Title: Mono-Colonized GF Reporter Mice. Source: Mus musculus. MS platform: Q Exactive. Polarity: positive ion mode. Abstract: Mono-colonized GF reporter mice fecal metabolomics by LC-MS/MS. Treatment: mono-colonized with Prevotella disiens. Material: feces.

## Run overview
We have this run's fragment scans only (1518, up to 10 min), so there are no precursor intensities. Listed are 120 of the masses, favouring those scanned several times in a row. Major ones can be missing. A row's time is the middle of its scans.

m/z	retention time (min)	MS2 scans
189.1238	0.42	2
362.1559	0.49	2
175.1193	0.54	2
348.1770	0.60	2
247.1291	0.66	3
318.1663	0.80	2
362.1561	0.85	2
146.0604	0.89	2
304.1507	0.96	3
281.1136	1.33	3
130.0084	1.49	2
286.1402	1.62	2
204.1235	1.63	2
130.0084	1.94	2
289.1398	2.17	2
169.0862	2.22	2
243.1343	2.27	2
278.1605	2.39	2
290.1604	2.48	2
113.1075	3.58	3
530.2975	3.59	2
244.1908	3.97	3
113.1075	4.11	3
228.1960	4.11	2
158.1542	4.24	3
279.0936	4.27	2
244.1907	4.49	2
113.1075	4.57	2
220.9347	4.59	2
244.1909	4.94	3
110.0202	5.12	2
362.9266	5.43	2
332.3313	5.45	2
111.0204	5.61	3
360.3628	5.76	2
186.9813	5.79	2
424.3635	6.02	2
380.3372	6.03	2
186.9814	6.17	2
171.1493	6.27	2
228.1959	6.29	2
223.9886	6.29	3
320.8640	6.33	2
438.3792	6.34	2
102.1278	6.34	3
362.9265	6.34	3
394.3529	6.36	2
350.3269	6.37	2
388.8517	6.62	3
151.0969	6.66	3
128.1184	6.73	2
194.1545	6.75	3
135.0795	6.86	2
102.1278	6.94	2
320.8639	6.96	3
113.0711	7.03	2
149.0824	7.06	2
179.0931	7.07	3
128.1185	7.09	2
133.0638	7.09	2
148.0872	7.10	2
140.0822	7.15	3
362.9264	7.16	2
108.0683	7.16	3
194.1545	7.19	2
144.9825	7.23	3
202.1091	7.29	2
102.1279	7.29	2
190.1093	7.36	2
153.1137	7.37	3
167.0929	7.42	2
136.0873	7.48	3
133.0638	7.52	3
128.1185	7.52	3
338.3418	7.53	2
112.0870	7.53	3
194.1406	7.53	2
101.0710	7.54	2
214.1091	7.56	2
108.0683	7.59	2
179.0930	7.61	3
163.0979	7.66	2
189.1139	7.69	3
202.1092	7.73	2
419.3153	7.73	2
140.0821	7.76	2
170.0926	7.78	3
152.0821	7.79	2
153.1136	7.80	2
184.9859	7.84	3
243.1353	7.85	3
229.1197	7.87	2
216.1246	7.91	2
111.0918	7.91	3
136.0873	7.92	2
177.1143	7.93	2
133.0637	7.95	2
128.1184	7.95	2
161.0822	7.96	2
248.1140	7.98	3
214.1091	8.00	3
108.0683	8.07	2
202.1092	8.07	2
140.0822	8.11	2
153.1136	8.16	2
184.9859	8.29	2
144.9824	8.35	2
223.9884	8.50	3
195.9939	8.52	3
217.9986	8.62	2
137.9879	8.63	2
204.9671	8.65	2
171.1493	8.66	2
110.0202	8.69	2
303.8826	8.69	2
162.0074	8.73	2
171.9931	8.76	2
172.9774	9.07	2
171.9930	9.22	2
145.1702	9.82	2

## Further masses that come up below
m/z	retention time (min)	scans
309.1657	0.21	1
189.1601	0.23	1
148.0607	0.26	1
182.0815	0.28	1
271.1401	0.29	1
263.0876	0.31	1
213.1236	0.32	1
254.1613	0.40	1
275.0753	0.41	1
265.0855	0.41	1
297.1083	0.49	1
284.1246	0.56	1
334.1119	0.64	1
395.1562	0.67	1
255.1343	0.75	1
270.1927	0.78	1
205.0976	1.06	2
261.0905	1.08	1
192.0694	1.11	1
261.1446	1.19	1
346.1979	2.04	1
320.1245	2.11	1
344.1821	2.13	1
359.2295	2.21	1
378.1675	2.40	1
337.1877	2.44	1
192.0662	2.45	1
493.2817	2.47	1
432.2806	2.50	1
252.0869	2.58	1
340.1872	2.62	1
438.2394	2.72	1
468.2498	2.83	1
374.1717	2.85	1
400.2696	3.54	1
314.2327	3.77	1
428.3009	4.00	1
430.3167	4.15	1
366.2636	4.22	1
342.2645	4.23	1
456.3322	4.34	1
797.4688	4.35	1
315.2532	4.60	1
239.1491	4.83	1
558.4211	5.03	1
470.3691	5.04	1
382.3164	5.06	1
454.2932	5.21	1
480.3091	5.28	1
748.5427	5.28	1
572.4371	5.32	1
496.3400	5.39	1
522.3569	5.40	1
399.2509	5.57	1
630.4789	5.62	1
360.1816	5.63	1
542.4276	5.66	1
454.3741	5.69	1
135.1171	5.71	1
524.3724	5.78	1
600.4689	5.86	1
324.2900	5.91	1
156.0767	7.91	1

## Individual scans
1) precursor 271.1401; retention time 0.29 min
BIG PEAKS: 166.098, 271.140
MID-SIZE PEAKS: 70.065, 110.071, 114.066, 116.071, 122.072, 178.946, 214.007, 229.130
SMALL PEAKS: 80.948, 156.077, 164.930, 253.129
[M+H]+ of C11H18N4O4; best candidate, uncertain: CC(=O)NC(CCCNc1nc(O)c(C)[nH]1)C(=O)O. Likely class: Carboxylic acids and derivatives.
Ranked candidates for C11H18N4O4 [M+H]+:
57% CC(=O)NC(CCCNc1nc(O)c(C)[nH]1)C(=O)O
43% none of these
Peak formulas, by exact mass:
70.065 C4H8N+
110.071 C5H8N3+ loss of C6H11NO4
114.066 C4H8N3O+ loss of C7H11NO3
116.071 C5H10NO2+ loss of C6H9N3O2
122.072 C6H8N3+ loss of C5H11NO4
156.077 C6H10N3O2+ loss of C5H9NO2
166.098 C8H12N3O+ loss of C3H7NO3
229.130 C9H17N4O3+ loss of C2H2O
253.129 C11H17N4O3+ loss of H2O
271.140 precursor

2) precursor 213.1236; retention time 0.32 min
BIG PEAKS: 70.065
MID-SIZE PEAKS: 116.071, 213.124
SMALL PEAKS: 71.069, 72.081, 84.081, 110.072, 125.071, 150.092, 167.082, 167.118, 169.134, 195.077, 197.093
[M+H]+ of C10H16N2O3; probably Pro-Pro, O=C(O)C1CCCN1C(=O)C1CCCN1 or a near isomer. Likely class: Carboxylic acids and derivatives.
Peak formulas, by exact mass:
70.065 C4H8N+ loss of C6H9NO3
84.081 C5H10N+ loss of C5H7NO3
116.071 C5H10NO2+ loss of C5H7NO
167.082 C8H11N2O2+ loss of C2H6O
213.124 precursor

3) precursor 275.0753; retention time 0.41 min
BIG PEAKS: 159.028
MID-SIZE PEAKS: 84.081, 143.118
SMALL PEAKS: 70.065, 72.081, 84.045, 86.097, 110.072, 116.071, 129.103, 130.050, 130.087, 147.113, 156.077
Likely Deoxyinosine, O=c1[nH]cnc2c1ncn2C1CC(O)C(CO)O1 (C10H12N4O4, [M+Na]+). Likely class: Purine nucleosides.
Ranked candidates for C10H12N4O4 [M+Na]+:
71% Deoxyinosine, O=c1[nH]cnc2c1ncn2C1CC(O)C(CO)O1
29% none of these
Peak formulas, by exact mass:
70.065 C4H8N+
72.081 C4H10N+
84.045 C4H6NO+ loss of C6H6N3NaO3
84.081 C5H10N+ loss of C5H2N3NaO4
110.072 C5H8N3+ loss of C5H4NNaO4
116.071 C5H10NO2+ loss of C5H2N3NaO2
130.050 C5H8NO3+ loss of C5H4N3NaO
156.077 C6H10N3O2+ loss of C4H2NNaO2
159.028 C5H4N4NaO+ loss of C5H8O3

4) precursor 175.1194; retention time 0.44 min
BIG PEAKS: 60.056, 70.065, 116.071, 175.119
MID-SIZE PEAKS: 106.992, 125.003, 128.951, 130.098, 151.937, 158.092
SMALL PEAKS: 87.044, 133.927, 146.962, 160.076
Likely Arginine, NC(N)=NCCCC(N)C(=O)O (C6H14N4O2, [M+H]+). Likely class: Carboxylic acids and derivatives.
Ranked candidates for C6H14N4O2 [M+H]+:
88% Arginine, NC(N)=NCCCC(N)C(=O)O
12% none of these
Peak formulas, by exact mass:
70.065 C4H8N+ loss of C2H7N3O2
87.044 C4H7O2+ loss of C2H8N4
116.071 C5H10NO2+ (*CCCC(N)C(=O)O)
130.098 C5H12N3O+ loss of CH3NO
158.092 C6H12N3O2+ loss of NH3
175.119 precursor

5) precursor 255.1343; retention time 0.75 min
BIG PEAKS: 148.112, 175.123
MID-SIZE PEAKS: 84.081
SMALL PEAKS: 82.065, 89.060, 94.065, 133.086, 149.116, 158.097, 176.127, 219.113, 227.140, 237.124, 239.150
[M+H]+ of C12H18N2O4; best candidate, uncertain: pyrraline, NC(CCCCn1c(C=O)ccc1CO)C(=O)O. Likely class: Carboxylic acids and derivatives.
Ranked candidates for C12H18N2O4 [M+H]+:
54% pyrraline, NC(CCCCn1c(C=O)ccc1CO)C(=O)O
46% none of these
Peak formulas, by exact mass:
82.065 C5H8N+ loss of C7H11NO4
84.081 C5H10N+ loss of C7H9NO4
89.060 C4H9O2+ loss of C8H10N2O2
94.065 C6H8N+ loss of C6H11NO4
133.086 C6H13O3+ loss of C6H6N2O
148.112 C10H14N+ loss of C2H5NO4
158.097 C11H12N+
175.123 C11H15N2+ loss of CH4O4
219.113 C12H15N2O2+ loss of 2 H2O
227.140 C11H19N2O3+ loss of CO
237.124 C12H17N2O3+ loss of H2O

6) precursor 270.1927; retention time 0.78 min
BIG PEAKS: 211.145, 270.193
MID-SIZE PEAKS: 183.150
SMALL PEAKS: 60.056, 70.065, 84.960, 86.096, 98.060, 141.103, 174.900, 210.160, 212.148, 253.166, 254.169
[M+H]+ of C12H23N5O2; a weak lead is cyclo(L-Leu-Arg), CC(C)CC1NC(=O)C(CCCNC(=N)N)NC1=O or something close to it. Likely class: Carboxylic acids and derivatives.
Ranked candidates for C12H23N5O2 [M+H]+:
36% cyclo(L-Leu-Arg), CC(C)CC1NC(=O)C(CCCNC(=N)N)NC1=O
8% CCC(C)C1NC(=O)C(CCCNC(=N)N)NC1=O (in silico)
56% none of these
Peak formulas, by exact mass:
183.150 C10H19N2O+ loss of C2H5N3O
211.145 C11H19N2O2+ loss of CH5N3
253.166 C12H21N4O2+ loss of NH3
270.193 precursor

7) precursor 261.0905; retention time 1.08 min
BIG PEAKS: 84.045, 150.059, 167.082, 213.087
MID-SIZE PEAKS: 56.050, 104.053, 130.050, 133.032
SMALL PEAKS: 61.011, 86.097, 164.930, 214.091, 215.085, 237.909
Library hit: PyroGlu-Met; C10H16N2O4S; [M+H]+; CSCCC(NC(=O)C1CCC(=O)N1)C(=O)O. Belongs to Carboxylic acids and derivatives.
Peak formulas, by exact mass:
84.045 C4H6NO+ (*C1CCC(=O)N1)
86.097 C5H12N+ loss of C5H5NO4S
104.053 C4H10NS+ loss of C6H7NO4
130.050 C5H8NO3+ loss of C5H9NOS
133.032 C5H9O2S+ (*C(CCSC)C(=O)O)
150.059 C5H12NO2S+ (*NC(CCSC)C(=O)O)
167.082 C8H11N2O2+ loss of C2H6O2S
213.087 C9H13N2O4+ loss of CH4S
215.085 C9H15N2O2S+ loss of CH2O2

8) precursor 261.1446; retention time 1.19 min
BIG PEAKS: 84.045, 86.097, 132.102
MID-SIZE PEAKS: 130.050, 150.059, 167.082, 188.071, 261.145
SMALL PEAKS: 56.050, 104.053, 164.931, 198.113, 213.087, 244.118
Formula C11H20N2O5, ion [M+H]+. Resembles gamma-Glutamylleucine (CC(C)CC(N=C(O)CCC(N)C(=O)O)C(=O)O) but not peak for peak; possibly an isomer. (Carboxylic acids and derivatives).
Peak formulas, by exact mass:
56.050 C3H6N+
84.045 C4H6NO+ loss of C7H15NO4
86.097 C5H12N+ loss of C6H9NO5
130.050 C5H8NO3+ loss of C6H13NO2
132.102 C6H14NO2+ loss of C5H7NO3
198.113 C10H16NO3+ loss of CH5NO2
244.118 C11H18NO5+ loss of NH3
261.145 precursor

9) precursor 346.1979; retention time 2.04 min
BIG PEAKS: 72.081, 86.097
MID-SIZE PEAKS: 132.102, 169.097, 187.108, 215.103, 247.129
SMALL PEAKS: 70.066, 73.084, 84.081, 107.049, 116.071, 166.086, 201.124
[M+H]+ of C15H27N3O6; a weak lead is Val-Asp-Ile, CCC(C)C(NC(=O)C(CC(=O)O)NC(=O)C(N)C(C)C)C(=O)O or something close to it. Likely class: Polypeptides.
Ranked candidates for C15H27N3O6 [M+H]+:
15% Val-Asp-Ile, CCC(C)C(NC(=O)C(CC(=O)O)NC(=O)C(N)C(C)C)C(=O)O
6% Val-Asp-Leu, CC(C)CC(NC(=O)C(CC(=O)O)NC(=O)C(N)C(C)C)C(=O)O
79% none of these
Peak formulas, by exact mass:
70.066 C4H8N+
72.081 C4H10N+
84.081 C5H10N+
86.097 C5H12N+
107.049 C7H7O+
116.071 C5H10NO2+
132.102 C6H14NO2+
166.086 C9H12NO2+ loss of C6H16N2O4
169.097 C8H13N2O2+ loss of C7H15NO4
187.108 C8H15N2O3+ loss of C7H13NO3
201.124 C9H17N2O3+ loss of C6H11NO3
215.103 C9H15N2O4+ loss of C6H13NO2
247.129 C10H19N2O5+ loss of C5H9NO

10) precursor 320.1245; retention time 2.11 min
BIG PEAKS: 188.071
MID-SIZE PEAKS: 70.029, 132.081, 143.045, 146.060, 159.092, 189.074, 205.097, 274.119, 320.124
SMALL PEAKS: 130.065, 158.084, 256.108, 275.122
[M+H]+ of C15H17N3O5; a weak lead is NC(CC(=O)NC(Cc1c[nH]c2ccccc12)C(=O)O)C(=O)O or something close to it. Likely class: Carboxylic acids and derivatives.
Ranked candidates for C15H17N3O5 [M+H]+:
40% NC(CC(=O)NC(Cc1c[nH]c2ccccc12)C(=O)O)C(=O)O
21% aspartyltryptophan, NC(CC(=O)O)C(=O)NC(Cc1c[nH]c2ccccc12)C(=O)O
39% none of these
Peak formulas, by exact mass:
70.029 C3H4NO+
130.065 C9H8N+ loss of C6H10N2O5
132.081 C9H10N+ loss of C6H8N2O5
143.045 C5H7N2O3+ loss of C10H11NO2
146.060 C9H8NO+ loss of C6H10N2O4
158.084 C10H10N2+•
159.092 C10H11N2+ loss of C5H7NO5
188.071 C11H10NO2+ loss of C4H8N2O3
205.097 C11H13N2O2+ loss of C4H5NO3
256.108 C14H14N3O2+ loss of CH2O2 + H2O
274.119 C14H16N3O3+ loss of CH2O2
320.124 precursor

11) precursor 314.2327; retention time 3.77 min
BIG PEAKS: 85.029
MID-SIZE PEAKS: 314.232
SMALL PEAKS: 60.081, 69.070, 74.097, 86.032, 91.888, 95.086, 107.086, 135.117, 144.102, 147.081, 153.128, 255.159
CAR 10:1, C17H31NO4, [M+H]+; acylcarnitine by its class-specific fragments. The chain is known only by its carbons and double bonds.
Peak formulas, by exact mass:
60.081 C3H10N+
85.029 C4H5O2+
135.117 C10H15+ loss of C7H17NO4
144.102 C7H14NO2+ loss of C10H18O2
255.159 C14H23O4+ loss of C3H9N
314.232 precursor

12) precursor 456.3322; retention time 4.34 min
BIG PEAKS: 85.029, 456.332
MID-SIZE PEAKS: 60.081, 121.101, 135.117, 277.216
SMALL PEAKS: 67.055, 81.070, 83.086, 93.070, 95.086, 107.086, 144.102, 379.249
acylcarnitine; CAR 18:2;O2; C25H45NO6; [M+H]+.
Peak formulas, by exact mass:
60.081 C3H10N+
67.055 C5H7+
81.070 C6H9+
83.086 C6H11+
85.029 C4H5O2+
93.070 C7H9+
95.086 C7H11+
107.086 C8H11+
121.101 C9H13+
135.117 C10H15+
144.102 C7H14NO2+
277.216 C18H29O2+ loss of C7H17NO4
379.249 C22H35O5+
456.332 precursor

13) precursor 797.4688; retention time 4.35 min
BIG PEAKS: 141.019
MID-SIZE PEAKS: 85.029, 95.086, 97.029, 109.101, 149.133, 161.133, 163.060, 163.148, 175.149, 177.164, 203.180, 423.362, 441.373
[M+H]+ of C42H68O14; a weak lead is Soyasaponin III, CC1(C)CC(O)C2(C)CCC3(C)C(=CCC4C5(C)CCC(OC6OC(C(=O)O)C(O)C(O)C6OC6OC(CO)C(O)C(O)C6O)C(C)(CO)C5CCC43C)C2C1 or something close to it.
Ranked candidates for C42H68O14 [M+H]+:
29% Soyasaponin III, CC1(C)CC(O)C2(C)CCC3(C)C(=CCC4C5(C)CCC(OC6OC(C(=O)O)C(O)C(O)C6OC6OC(CO)C(O)C(O)C6O)C(C)(CO)C5CCC43C)C2C1
71% none of these
Peak formulas, by exact mass:
85.029 C4H5O2+
95.086 C7H11+
97.029 C5H5O2+
109.101 C8H13+
141.019 C6H5O4+
149.133 C11H17+
161.133 C12H17+
163.060 C6H11O5+
163.148 C12H19+
175.149 C13H19+
177.164 C13H21+
203.180 C15H23+
423.362 C30H47O+
441.373 C30H49O2+

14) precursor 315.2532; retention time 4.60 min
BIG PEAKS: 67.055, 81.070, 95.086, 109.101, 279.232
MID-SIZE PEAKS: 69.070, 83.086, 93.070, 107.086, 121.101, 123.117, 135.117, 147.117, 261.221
Tentatively the lipid FA 18:1;O2 (C18H34O4, [M+H]+).
Peak formulas, by exact mass:
67.055 C5H7+
69.070 C5H9+
81.070 C6H9+
83.086 C6H11+
93.070 C7H9+
95.086 C7H11+
107.086 C8H11+
109.101 C8H13+
121.101 C9H13+
123.117 C9H15+ loss of C9H20O4
135.117 C10H15+
147.117 C11H15+
261.221 C18H29O+ loss of 3 H2O
279.232 C18H31O2+ loss of 2 H2O

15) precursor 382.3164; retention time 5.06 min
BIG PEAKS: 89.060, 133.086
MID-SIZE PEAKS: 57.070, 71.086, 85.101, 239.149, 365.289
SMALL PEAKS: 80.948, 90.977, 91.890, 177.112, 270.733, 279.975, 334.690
[M+NH4]+ of C19H40O6; best candidate, uncertain: 3,6,9,12,15-Pentaoxatetracosan-1-ol, CCCCCCCCCOCCOCCOCCOCCOCCO. Likely class: Organooxygen compounds.
Ranked candidates for C19H40O6 [M+NH4]+:
50% 3,6,9,12,15-Pentaoxatetracosan-1-ol, CCCCCCCCCOCCOCCOCCOCCOCCO
5% CCC(C)CCCCCOCCOCCOCCOCCOCCO
4% CC(C)CCCCCCOCCOCCOCCOCCOCCO
4% CCCCCC(C)CCOCCOCCOCCOCCOCCO
3% CCCCCCC(C)COCCOCCOCCOCCOCCO
34% none of these
Peak formulas, by exact mass:
57.070 C4H9+
71.086 C5H11+
85.101 C6H13+
89.060 C4H9O2+
133.086 C6H13O3+
177.112 C8H17O4+
239.149 C10H23O6+ loss of C9H21N
365.289 C19H41O6+ loss of NH3

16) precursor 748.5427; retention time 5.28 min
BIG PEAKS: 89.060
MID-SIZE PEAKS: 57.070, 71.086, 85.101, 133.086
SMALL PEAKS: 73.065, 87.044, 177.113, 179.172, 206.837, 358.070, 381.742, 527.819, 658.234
[M+NH4]+ of C36H74O14; a weak lead is CCCCCCCCCCOCCOCCOCCOCCOCCOCCOCCOCCOCCOCCOCCOCCOCCO or something close to it. Likely class: Organooxygen compounds.
Peak formulas, by exact mass:
57.070 C4H9+
71.086 C5H11+
73.065 C4H9O+
85.101 C6H13+
87.044 C4H7O2+
89.060 C4H9O2+
133.086 C6H13O3+
177.113 C8H17O4+

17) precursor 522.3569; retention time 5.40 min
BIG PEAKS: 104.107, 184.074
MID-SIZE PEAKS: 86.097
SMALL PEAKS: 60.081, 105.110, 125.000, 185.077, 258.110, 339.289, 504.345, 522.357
Lipid: LPC 18:1 (C26H52NO7P, [M+H]+).
Peak formulas, by exact mass:
60.081 C3H10N+
86.097 C5H12N+
104.107 C5H14NO+
125.000 C2H6O4P+
184.074 C5H15NO4P+
522.357 precursor

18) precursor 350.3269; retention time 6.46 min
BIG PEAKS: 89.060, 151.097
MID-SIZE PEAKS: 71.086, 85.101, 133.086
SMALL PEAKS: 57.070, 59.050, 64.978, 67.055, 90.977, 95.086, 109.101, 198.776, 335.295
[M+NH4]+ of C19H40O4; a weak lead is 2-[2-(2-tridecoxyethoxy)ethoxy]ethanol, CCCCCCCCCCCCCOCCOCCOCCO or something close to it. Likely class: Organooxygen compounds.
Peak formulas, by exact mass:
57.070 C4H9+
59.050 C3H7O+
67.055 C5H7+
71.086 C5H11+
85.101 C6H13+
95.086 C7H11+
109.101 C8H13+
151.097 C6H15O4+ loss of C13H29N

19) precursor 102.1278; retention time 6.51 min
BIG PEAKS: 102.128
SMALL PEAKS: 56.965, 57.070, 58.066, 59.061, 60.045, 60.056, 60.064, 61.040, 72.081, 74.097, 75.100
Likely Triethylamine, CCN(CC)CC (C6H15N, [M+H]+). Likely class: Organonitrogen compounds.
Ranked candidates for C6H15N [M+H]+:
80% Triethylamine, CCN(CC)CC
20% none of these
Peak formulas, by exact mass:
57.070 C4H9+ loss of C2H7N
58.066 C3H8N+ loss of C3H8
72.081 C4H10N+ loss of C2H6
74.097 C4H12N+ loss of C2H4
102.128 precursor

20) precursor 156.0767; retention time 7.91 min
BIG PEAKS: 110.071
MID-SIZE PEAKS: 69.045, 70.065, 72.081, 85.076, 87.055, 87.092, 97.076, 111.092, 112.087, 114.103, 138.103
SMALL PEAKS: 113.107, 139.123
[M+H]+ of C6H9N3O2; best candidate, uncertain: histidine, NC(Cc1c[nH]cn1)C(=O)O.
Ranked candidates for C6H9N3O2 [M+H]+:
62% histidine, NC(Cc1c[nH]cn1)C(=O)O
38% none of these
Peak formulas, by exact mass:
69.045 C3H5N2+ loss of C3H5NO2
70.065 C4H8N+ loss of C2H2N2O2
72.081 C4H10N+ loss of C2N2O2
85.076 C4H9N2+ loss of C2HNO2
87.055 C3H7N2O+ loss of C3H3NO
97.076 C5H9N2+ loss of CHNO2
110.071 C5H8N3+ loss of CH2O2
112.087 C5H10N3+ loss of CO2

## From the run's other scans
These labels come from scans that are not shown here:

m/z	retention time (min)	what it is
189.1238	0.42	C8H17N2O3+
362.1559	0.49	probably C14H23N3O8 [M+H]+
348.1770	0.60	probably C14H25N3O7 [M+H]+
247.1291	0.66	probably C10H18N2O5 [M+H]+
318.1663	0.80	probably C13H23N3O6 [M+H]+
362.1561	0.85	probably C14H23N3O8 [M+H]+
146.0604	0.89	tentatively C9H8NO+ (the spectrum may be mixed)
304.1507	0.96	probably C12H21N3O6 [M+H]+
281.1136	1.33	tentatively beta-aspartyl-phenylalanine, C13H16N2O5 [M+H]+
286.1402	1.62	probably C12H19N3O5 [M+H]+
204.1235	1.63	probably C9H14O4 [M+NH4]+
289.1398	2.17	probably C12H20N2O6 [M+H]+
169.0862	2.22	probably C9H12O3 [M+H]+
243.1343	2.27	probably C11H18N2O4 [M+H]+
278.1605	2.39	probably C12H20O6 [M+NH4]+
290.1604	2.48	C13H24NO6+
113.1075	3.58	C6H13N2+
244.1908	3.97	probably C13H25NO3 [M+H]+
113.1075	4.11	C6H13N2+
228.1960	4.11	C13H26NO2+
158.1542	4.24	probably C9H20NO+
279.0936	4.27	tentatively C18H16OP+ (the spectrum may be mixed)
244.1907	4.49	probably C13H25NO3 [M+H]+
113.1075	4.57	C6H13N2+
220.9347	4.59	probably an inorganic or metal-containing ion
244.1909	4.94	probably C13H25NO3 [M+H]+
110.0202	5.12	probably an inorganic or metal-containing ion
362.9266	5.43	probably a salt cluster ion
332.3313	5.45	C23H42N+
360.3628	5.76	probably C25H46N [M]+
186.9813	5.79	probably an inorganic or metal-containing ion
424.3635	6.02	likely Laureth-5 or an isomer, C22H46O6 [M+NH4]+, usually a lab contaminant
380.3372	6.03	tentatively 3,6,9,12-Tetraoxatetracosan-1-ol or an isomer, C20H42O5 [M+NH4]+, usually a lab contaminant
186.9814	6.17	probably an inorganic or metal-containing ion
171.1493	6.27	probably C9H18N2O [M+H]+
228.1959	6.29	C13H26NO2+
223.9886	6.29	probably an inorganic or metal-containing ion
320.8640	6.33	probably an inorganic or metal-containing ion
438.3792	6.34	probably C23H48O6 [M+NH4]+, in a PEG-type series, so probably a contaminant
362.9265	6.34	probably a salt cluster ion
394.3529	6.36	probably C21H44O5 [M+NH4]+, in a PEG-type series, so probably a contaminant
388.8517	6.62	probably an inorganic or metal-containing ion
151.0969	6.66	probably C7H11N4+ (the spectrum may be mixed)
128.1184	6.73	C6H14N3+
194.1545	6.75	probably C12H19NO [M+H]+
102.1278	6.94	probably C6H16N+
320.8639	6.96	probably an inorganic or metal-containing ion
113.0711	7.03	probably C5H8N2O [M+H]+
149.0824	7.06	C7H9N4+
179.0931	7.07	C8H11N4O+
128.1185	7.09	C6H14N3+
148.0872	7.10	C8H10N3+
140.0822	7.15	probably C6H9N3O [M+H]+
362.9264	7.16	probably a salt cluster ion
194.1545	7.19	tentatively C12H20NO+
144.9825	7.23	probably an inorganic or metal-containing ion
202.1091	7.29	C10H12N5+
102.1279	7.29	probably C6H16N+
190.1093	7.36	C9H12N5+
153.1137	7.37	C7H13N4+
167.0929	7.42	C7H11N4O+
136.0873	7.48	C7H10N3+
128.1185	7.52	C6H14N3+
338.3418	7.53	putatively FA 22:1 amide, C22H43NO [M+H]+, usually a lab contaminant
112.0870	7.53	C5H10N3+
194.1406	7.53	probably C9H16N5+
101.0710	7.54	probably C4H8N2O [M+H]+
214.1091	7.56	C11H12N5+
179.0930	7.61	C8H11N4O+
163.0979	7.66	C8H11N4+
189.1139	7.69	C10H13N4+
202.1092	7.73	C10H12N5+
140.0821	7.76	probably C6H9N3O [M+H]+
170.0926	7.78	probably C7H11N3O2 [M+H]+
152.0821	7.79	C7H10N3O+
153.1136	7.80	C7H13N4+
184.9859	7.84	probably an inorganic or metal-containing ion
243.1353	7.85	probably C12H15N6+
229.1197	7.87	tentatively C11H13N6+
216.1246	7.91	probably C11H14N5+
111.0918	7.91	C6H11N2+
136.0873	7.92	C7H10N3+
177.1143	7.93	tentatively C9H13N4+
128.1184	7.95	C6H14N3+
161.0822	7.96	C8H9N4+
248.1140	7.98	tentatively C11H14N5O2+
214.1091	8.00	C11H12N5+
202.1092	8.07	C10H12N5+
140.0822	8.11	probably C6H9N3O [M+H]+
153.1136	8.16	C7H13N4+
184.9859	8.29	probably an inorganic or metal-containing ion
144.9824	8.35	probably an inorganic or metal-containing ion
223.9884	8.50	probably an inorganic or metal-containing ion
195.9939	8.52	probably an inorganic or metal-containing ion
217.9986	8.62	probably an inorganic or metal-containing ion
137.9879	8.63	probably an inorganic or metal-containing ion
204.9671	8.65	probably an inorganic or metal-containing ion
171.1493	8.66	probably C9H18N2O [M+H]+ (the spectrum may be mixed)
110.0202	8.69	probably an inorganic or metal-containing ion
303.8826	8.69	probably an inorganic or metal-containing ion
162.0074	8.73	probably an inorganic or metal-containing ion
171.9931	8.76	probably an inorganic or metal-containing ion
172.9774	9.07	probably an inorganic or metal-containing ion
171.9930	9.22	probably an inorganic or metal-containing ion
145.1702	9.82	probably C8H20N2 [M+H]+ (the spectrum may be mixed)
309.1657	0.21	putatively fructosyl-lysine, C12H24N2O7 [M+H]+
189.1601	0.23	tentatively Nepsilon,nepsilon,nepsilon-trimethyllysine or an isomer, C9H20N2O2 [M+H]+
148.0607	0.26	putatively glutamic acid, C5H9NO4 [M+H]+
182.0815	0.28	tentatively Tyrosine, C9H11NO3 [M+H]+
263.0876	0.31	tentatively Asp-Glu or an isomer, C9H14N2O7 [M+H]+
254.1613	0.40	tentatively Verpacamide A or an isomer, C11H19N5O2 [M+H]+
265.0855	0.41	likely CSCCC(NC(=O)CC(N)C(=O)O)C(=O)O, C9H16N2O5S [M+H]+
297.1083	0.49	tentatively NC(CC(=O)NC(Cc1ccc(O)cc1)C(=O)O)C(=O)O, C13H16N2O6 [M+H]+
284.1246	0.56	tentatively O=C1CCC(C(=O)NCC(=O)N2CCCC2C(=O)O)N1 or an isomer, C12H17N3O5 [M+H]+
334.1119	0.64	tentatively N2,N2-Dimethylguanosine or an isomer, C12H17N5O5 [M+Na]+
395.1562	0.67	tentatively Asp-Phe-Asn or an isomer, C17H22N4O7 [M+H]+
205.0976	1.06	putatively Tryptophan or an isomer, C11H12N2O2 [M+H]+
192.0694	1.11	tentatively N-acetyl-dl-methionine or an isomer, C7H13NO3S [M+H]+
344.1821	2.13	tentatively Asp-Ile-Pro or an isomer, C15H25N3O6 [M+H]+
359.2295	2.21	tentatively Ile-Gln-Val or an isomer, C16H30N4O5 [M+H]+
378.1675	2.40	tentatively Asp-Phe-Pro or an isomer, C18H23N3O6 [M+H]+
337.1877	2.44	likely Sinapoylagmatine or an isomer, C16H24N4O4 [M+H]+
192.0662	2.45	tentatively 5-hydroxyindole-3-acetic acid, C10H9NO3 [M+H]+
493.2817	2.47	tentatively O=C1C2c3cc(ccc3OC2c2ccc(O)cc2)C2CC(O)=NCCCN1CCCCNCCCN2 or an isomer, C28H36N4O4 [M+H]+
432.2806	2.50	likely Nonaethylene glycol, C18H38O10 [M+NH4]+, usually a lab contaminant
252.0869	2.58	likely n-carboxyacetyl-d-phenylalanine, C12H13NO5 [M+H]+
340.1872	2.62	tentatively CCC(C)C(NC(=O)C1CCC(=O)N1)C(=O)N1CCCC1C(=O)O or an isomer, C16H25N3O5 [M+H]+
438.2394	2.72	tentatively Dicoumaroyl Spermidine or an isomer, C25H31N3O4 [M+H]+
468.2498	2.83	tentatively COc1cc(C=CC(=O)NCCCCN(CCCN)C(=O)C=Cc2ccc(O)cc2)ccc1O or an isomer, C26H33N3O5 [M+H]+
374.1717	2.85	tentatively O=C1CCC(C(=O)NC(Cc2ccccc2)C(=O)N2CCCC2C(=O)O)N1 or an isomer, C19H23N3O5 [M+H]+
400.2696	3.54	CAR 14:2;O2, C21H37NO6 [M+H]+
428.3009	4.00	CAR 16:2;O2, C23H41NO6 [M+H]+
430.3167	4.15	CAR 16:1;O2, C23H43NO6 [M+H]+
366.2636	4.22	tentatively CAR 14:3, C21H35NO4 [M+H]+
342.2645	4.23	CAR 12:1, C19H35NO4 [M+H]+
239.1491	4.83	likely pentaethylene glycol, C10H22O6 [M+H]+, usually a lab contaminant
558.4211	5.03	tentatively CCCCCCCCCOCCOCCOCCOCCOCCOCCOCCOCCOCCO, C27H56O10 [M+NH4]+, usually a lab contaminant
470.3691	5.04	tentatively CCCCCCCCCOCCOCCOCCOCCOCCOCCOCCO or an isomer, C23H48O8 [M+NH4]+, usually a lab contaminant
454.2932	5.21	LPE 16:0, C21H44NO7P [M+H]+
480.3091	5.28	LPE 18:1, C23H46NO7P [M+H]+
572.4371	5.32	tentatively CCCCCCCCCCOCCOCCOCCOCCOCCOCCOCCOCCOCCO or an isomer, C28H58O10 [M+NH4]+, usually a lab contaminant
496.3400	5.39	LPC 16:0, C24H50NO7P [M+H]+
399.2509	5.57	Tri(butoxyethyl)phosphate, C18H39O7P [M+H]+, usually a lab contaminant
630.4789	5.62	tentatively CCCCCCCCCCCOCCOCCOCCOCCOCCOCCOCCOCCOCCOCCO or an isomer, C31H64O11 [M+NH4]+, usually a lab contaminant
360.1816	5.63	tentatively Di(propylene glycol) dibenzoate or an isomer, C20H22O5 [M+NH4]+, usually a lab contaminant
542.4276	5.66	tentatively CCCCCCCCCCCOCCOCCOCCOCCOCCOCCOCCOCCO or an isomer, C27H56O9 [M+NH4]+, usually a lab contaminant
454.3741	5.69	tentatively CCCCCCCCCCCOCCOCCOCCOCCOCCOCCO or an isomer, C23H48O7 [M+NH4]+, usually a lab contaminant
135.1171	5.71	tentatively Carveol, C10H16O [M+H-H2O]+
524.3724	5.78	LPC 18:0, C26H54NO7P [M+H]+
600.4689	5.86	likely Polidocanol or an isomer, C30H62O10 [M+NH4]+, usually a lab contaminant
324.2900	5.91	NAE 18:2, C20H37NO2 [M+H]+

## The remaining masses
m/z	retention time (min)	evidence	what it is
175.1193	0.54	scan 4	likely Arginine, C6H14N4O2 [M+H]+
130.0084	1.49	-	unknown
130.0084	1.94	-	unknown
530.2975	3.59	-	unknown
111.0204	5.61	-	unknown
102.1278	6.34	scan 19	likely Triethylamine, C6H15N [M+H]+, usually a lab contaminant
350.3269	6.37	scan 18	tentatively 2-[2-(2-tridecoxyethoxy)ethoxy]ethanol or an isomer, C19H40O4 [M+NH4]+, usually a lab contaminant
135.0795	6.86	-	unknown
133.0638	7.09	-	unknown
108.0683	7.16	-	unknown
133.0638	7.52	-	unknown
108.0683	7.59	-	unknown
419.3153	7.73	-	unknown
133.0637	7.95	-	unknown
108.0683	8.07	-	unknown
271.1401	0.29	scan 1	tentatively CC(=O)NC(CCCNc1nc(O)c(C)[nH]1)C(=O)O, C11H18N4O4 [M+H]+
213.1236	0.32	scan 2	likely Pro-Pro or an isomer, C10H16N2O3 [M+H]+
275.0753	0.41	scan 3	likely Deoxyinosine, C10H12N4O4 [M+Na]+
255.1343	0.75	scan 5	tentatively pyrraline, C12H18N2O4 [M+H]+
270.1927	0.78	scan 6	tentatively cyclo(L-Leu-Arg) or an isomer, C12H23N5O2 [M+H]+
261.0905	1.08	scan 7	putatively PyroGlu-Met, C10H16N2O4S [M+H]+
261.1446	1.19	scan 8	tentatively gamma-Glutamylleucine or an isomer, C11H20N2O5 [M+H]+
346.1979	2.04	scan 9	tentatively Val-Asp-Ile or an isomer, C15H27N3O6 [M+H]+
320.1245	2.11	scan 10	tentatively NC(CC(=O)NC(Cc1c[nH]c2ccccc12)C(=O)O)C(=O)O or an isomer, C15H17N3O5 [M+H]+
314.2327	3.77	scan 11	CAR 10:1, C17H31NO4 [M+H]+
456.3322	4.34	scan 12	CAR 18:2;O2, C25H45NO6 [M+H]+
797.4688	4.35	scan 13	tentatively Soyasaponin III or an isomer, C42H68O14 [M+H]+
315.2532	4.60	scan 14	tentatively FA 18:1;O2, C18H34O4 [M+H]+
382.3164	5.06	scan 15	tentatively 3,6,9,12,15-Pentaoxatetracosan-1-ol, C19H40O6 [M+NH4]+, usually a lab contaminant
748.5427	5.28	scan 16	tentatively CCCCCCCCCCOCCOCCOCCOCCOCCOCCOCCOCCOCCOCCOCCOCCOCCO or an isomer, C36H74O14 [M+NH4]+, usually a lab contaminant
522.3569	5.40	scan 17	LPC 18:1, C26H52NO7P [M+H]+
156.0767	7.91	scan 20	tentatively histidine, C6H9N3O2 [M+H]+

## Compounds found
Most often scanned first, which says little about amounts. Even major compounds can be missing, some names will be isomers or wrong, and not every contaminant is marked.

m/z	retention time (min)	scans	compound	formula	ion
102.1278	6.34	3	likely Triethylamine, usually a lab contaminant	C6H15N	[M+H]+
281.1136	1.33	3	tentatively beta-aspartyl-phenylalanine	C13H16N2O5	[M+H]+
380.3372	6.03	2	tentatively 3,6,9,12-Tetraoxatetracosan-1-ol or an isomer, usually a lab contaminant	C20H42O5	[M+NH4]+
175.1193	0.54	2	likely Arginine	C6H14N4O2	[M+H]+
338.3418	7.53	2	putatively FA 22:1 amide, usually a lab contaminant	C22H43NO	[M+H]+
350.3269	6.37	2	tentatively 2-[2-(2-tridecoxyethoxy)ethoxy]ethanol or an isomer, usually a lab contaminant	C19H40O4	[M+NH4]+
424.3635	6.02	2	likely Laureth-5 or an isomer, usually a lab contaminant	C22H46O6	[M+NH4]+
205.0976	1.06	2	putatively Tryptophan or an isomer	C11H12N2O2	[M+H]+
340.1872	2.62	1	tentatively CCC(C)C(NC(=O)C1CCC(=O)N1)C(=O)N1CCCC1C(=O)O or an isomer	C16H25N3O5	[M+H]+
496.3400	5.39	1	LPC 16:0	C24H50NO7P	[M+H]+
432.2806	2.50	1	likely Nonaethylene glycol, usually a lab contaminant	C18H38O10	[M+NH4]+
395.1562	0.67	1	tentatively Asp-Phe-Asn or an isomer	C17H22N4O7	[M+H]+
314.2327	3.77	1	CAR 10:1	C17H31NO4	[M+H]+
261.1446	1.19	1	tentatively gamma-Glutamylleucine or an isomer	C11H20N2O5	[M+H]+
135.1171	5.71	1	tentatively Carveol	C10H16O	[M+H-H2O]+
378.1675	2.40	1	tentatively Asp-Phe-Pro or an isomer	C18H23N3O6	[M+H]+
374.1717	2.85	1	tentatively O=C1CCC(C(=O)NC(Cc2ccccc2)C(=O)N2CCCC2C(=O)O)N1 or an isomer	C19H23N3O5	[M+H]+
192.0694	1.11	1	tentatively N-acetyl-dl-methionine or an isomer	C7H13NO3S	[M+H]+
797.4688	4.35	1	tentatively Soyasaponin III or an isomer	C42H68O14	[M+H]+
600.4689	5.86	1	likely Polidocanol or an isomer, usually a lab contaminant	C30H62O10	[M+NH4]+
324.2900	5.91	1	NAE 18:2	C20H37NO2	[M+H]+
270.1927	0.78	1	tentatively cyclo(L-Leu-Arg) or an isomer	C12H23N5O2	[M+H]+
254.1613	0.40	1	tentatively Verpacamide A or an isomer	C11H19N5O2	[M+H]+
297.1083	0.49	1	tentatively NC(CC(=O)NC(Cc1ccc(O)cc1)C(=O)O)C(=O)O	C13H16N2O6	[M+H]+
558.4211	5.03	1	tentatively CCCCCCCCCOCCOCCOCCOCCOCCOCCOCCOCCOCCO, usually a lab contaminant	C27H56O10	[M+NH4]+
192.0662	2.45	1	tentatively 5-hydroxyindole-3-acetic acid	C10H9NO3	[M+H]+
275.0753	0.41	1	likely Deoxyinosine	C10H12N4O4	[M+Na]+
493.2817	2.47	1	tentatively O=C1C2c3cc(ccc3OC2c2ccc(O)cc2)C2CC(O)=NCCCN1CCCCNCCCN2 or an isomer	C28H36N4O4	[M+H]+
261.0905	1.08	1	putatively PyroGlu-Met	C10H16N2O4S	[M+H]+
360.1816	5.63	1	tentatively Di(propylene glycol) dibenzoate or an isomer, usually a lab contaminant	C20H22O5	[M+NH4]+
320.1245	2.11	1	tentatively NC(CC(=O)NC(Cc1c[nH]c2ccccc12)C(=O)O)C(=O)O or an isomer	C15H17N3O5	[M+H]+
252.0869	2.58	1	likely n-carboxyacetyl-d-phenylalanine	C12H13NO5	[M+H]+
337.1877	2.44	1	likely Sinapoylagmatine or an isomer	C16H24N4O4	[M+H]+
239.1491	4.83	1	likely pentaethylene glycol, usually a lab contaminant	C10H22O6	[M+H]+
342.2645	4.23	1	CAR 12:1	C19H35NO4	[M+H]+
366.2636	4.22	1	tentatively CAR 14:3	C21H35NO4	[M+H]+
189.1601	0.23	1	tentatively Nepsilon,nepsilon,nepsilon-trimethyllysine or an isomer	C9H20N2O2	[M+H]+
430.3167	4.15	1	CAR 16:1;O2	C23H43NO6	[M+H]+
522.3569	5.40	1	LPC 18:1	C26H52NO7P	[M+H]+
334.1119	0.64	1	tentatively N2,N2-Dimethylguanosine or an isomer	C12H17N5O5	[M+Na]+
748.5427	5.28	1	tentatively CCCCCCCCCCOCCOCCOCCOCCOCCOCCOCCOCCOCCOCCOCCOCCOCCO or an isomer, usually a lab contaminant	C36H74O14	[M+NH4]+
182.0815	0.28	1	tentatively Tyrosine	C9H11NO3	[M+H]+
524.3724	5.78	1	LPC 18:0	C26H54NO7P	[M+H]+
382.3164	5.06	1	tentatively 3,6,9,12,15-Pentaoxatetracosan-1-ol, usually a lab contaminant	C19H40O6	[M+NH4]+
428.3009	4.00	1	CAR 16:2;O2	C23H41NO6	[M+H]+
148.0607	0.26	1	putatively glutamic acid	C5H9NO4	[M+H]+
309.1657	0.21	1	putatively fructosyl-lysine	C12H24N2O7	[M+H]+
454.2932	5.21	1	LPE 16:0	C21H44NO7P	[M+H]+
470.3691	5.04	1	tentatively CCCCCCCCCOCCOCCOCCOCCOCCOCCOCCO or an isomer, usually a lab contaminant	C23H48O8	[M+NH4]+
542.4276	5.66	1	tentatively CCCCCCCCCCCOCCOCCOCCOCCOCCOCCOCCOCCO or an isomer, usually a lab contaminant	C27H56O9	[M+NH4]+
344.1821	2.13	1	tentatively Asp-Ile-Pro or an isomer	C15H25N3O6	[M+H]+
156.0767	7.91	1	tentatively histidine	C6H9N3O2	[M+H]+
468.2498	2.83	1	tentatively COc1cc(C=CC(=O)NCCCCN(CCCN)C(=O)C=Cc2ccc(O)cc2)ccc1O or an isomer	C26H33N3O5	[M+H]+
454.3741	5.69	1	tentatively CCCCCCCCCCCOCCOCCOCCOCCOCCOCCO or an isomer, usually a lab contaminant	C23H48O7	[M+NH4]+
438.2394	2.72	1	tentatively Dicoumaroyl Spermidine or an isomer	C25H31N3O4	[M+H]+
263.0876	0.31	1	tentatively Asp-Glu or an isomer	C9H14N2O7	[M+H]+
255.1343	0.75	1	tentatively pyrraline	C12H18N2O4	[M+H]+
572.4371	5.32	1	tentatively CCCCCCCCCCOCCOCCOCCOCCOCCOCCOCCOCCOCCO or an isomer, usually a lab contaminant	C28H58O10	[M+NH4]+
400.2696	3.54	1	CAR 14:2;O2	C21H37NO6	[M+H]+
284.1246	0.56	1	tentatively O=C1CCC(C(=O)NCC(=O)N2CCCC2C(=O)O)N1 or an isomer	C12H17N3O5	[M+H]+
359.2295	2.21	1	tentatively Ile-Gln-Val or an isomer	C16H30N4O5	[M+H]+
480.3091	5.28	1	LPE 18:1	C23H46NO7P	[M+H]+
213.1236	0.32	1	likely Pro-Pro or an isomer	C10H16N2O3	[M+H]+
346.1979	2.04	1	tentatively Val-Asp-Ile or an isomer	C15H27N3O6	[M+H]+
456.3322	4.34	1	CAR 18:2;O2	C25H45NO6	[M+H]+
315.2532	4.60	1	tentatively FA 18:1;O2	C18H34O4	[M+H]+
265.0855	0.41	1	likely CSCCC(NC(=O)CC(N)C(=O)O)C(=O)O	C9H16N2O5S	[M+H]+
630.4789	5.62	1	tentatively CCCCCCCCCCCOCCOCCOCCOCCOCCOCCOCCOCCOCCOCCO or an isomer, usually a lab contaminant	C31H64O11	[M+NH4]+
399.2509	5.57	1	Tri(butoxyethyl)phosphate, usually a lab contaminant	C18H39O7P	[M+H]+
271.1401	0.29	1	tentatively CC(=O)NC(CCCNc1nc(O)c(C)[nH]1)C(=O)O	C11H18N4O4	[M+H]+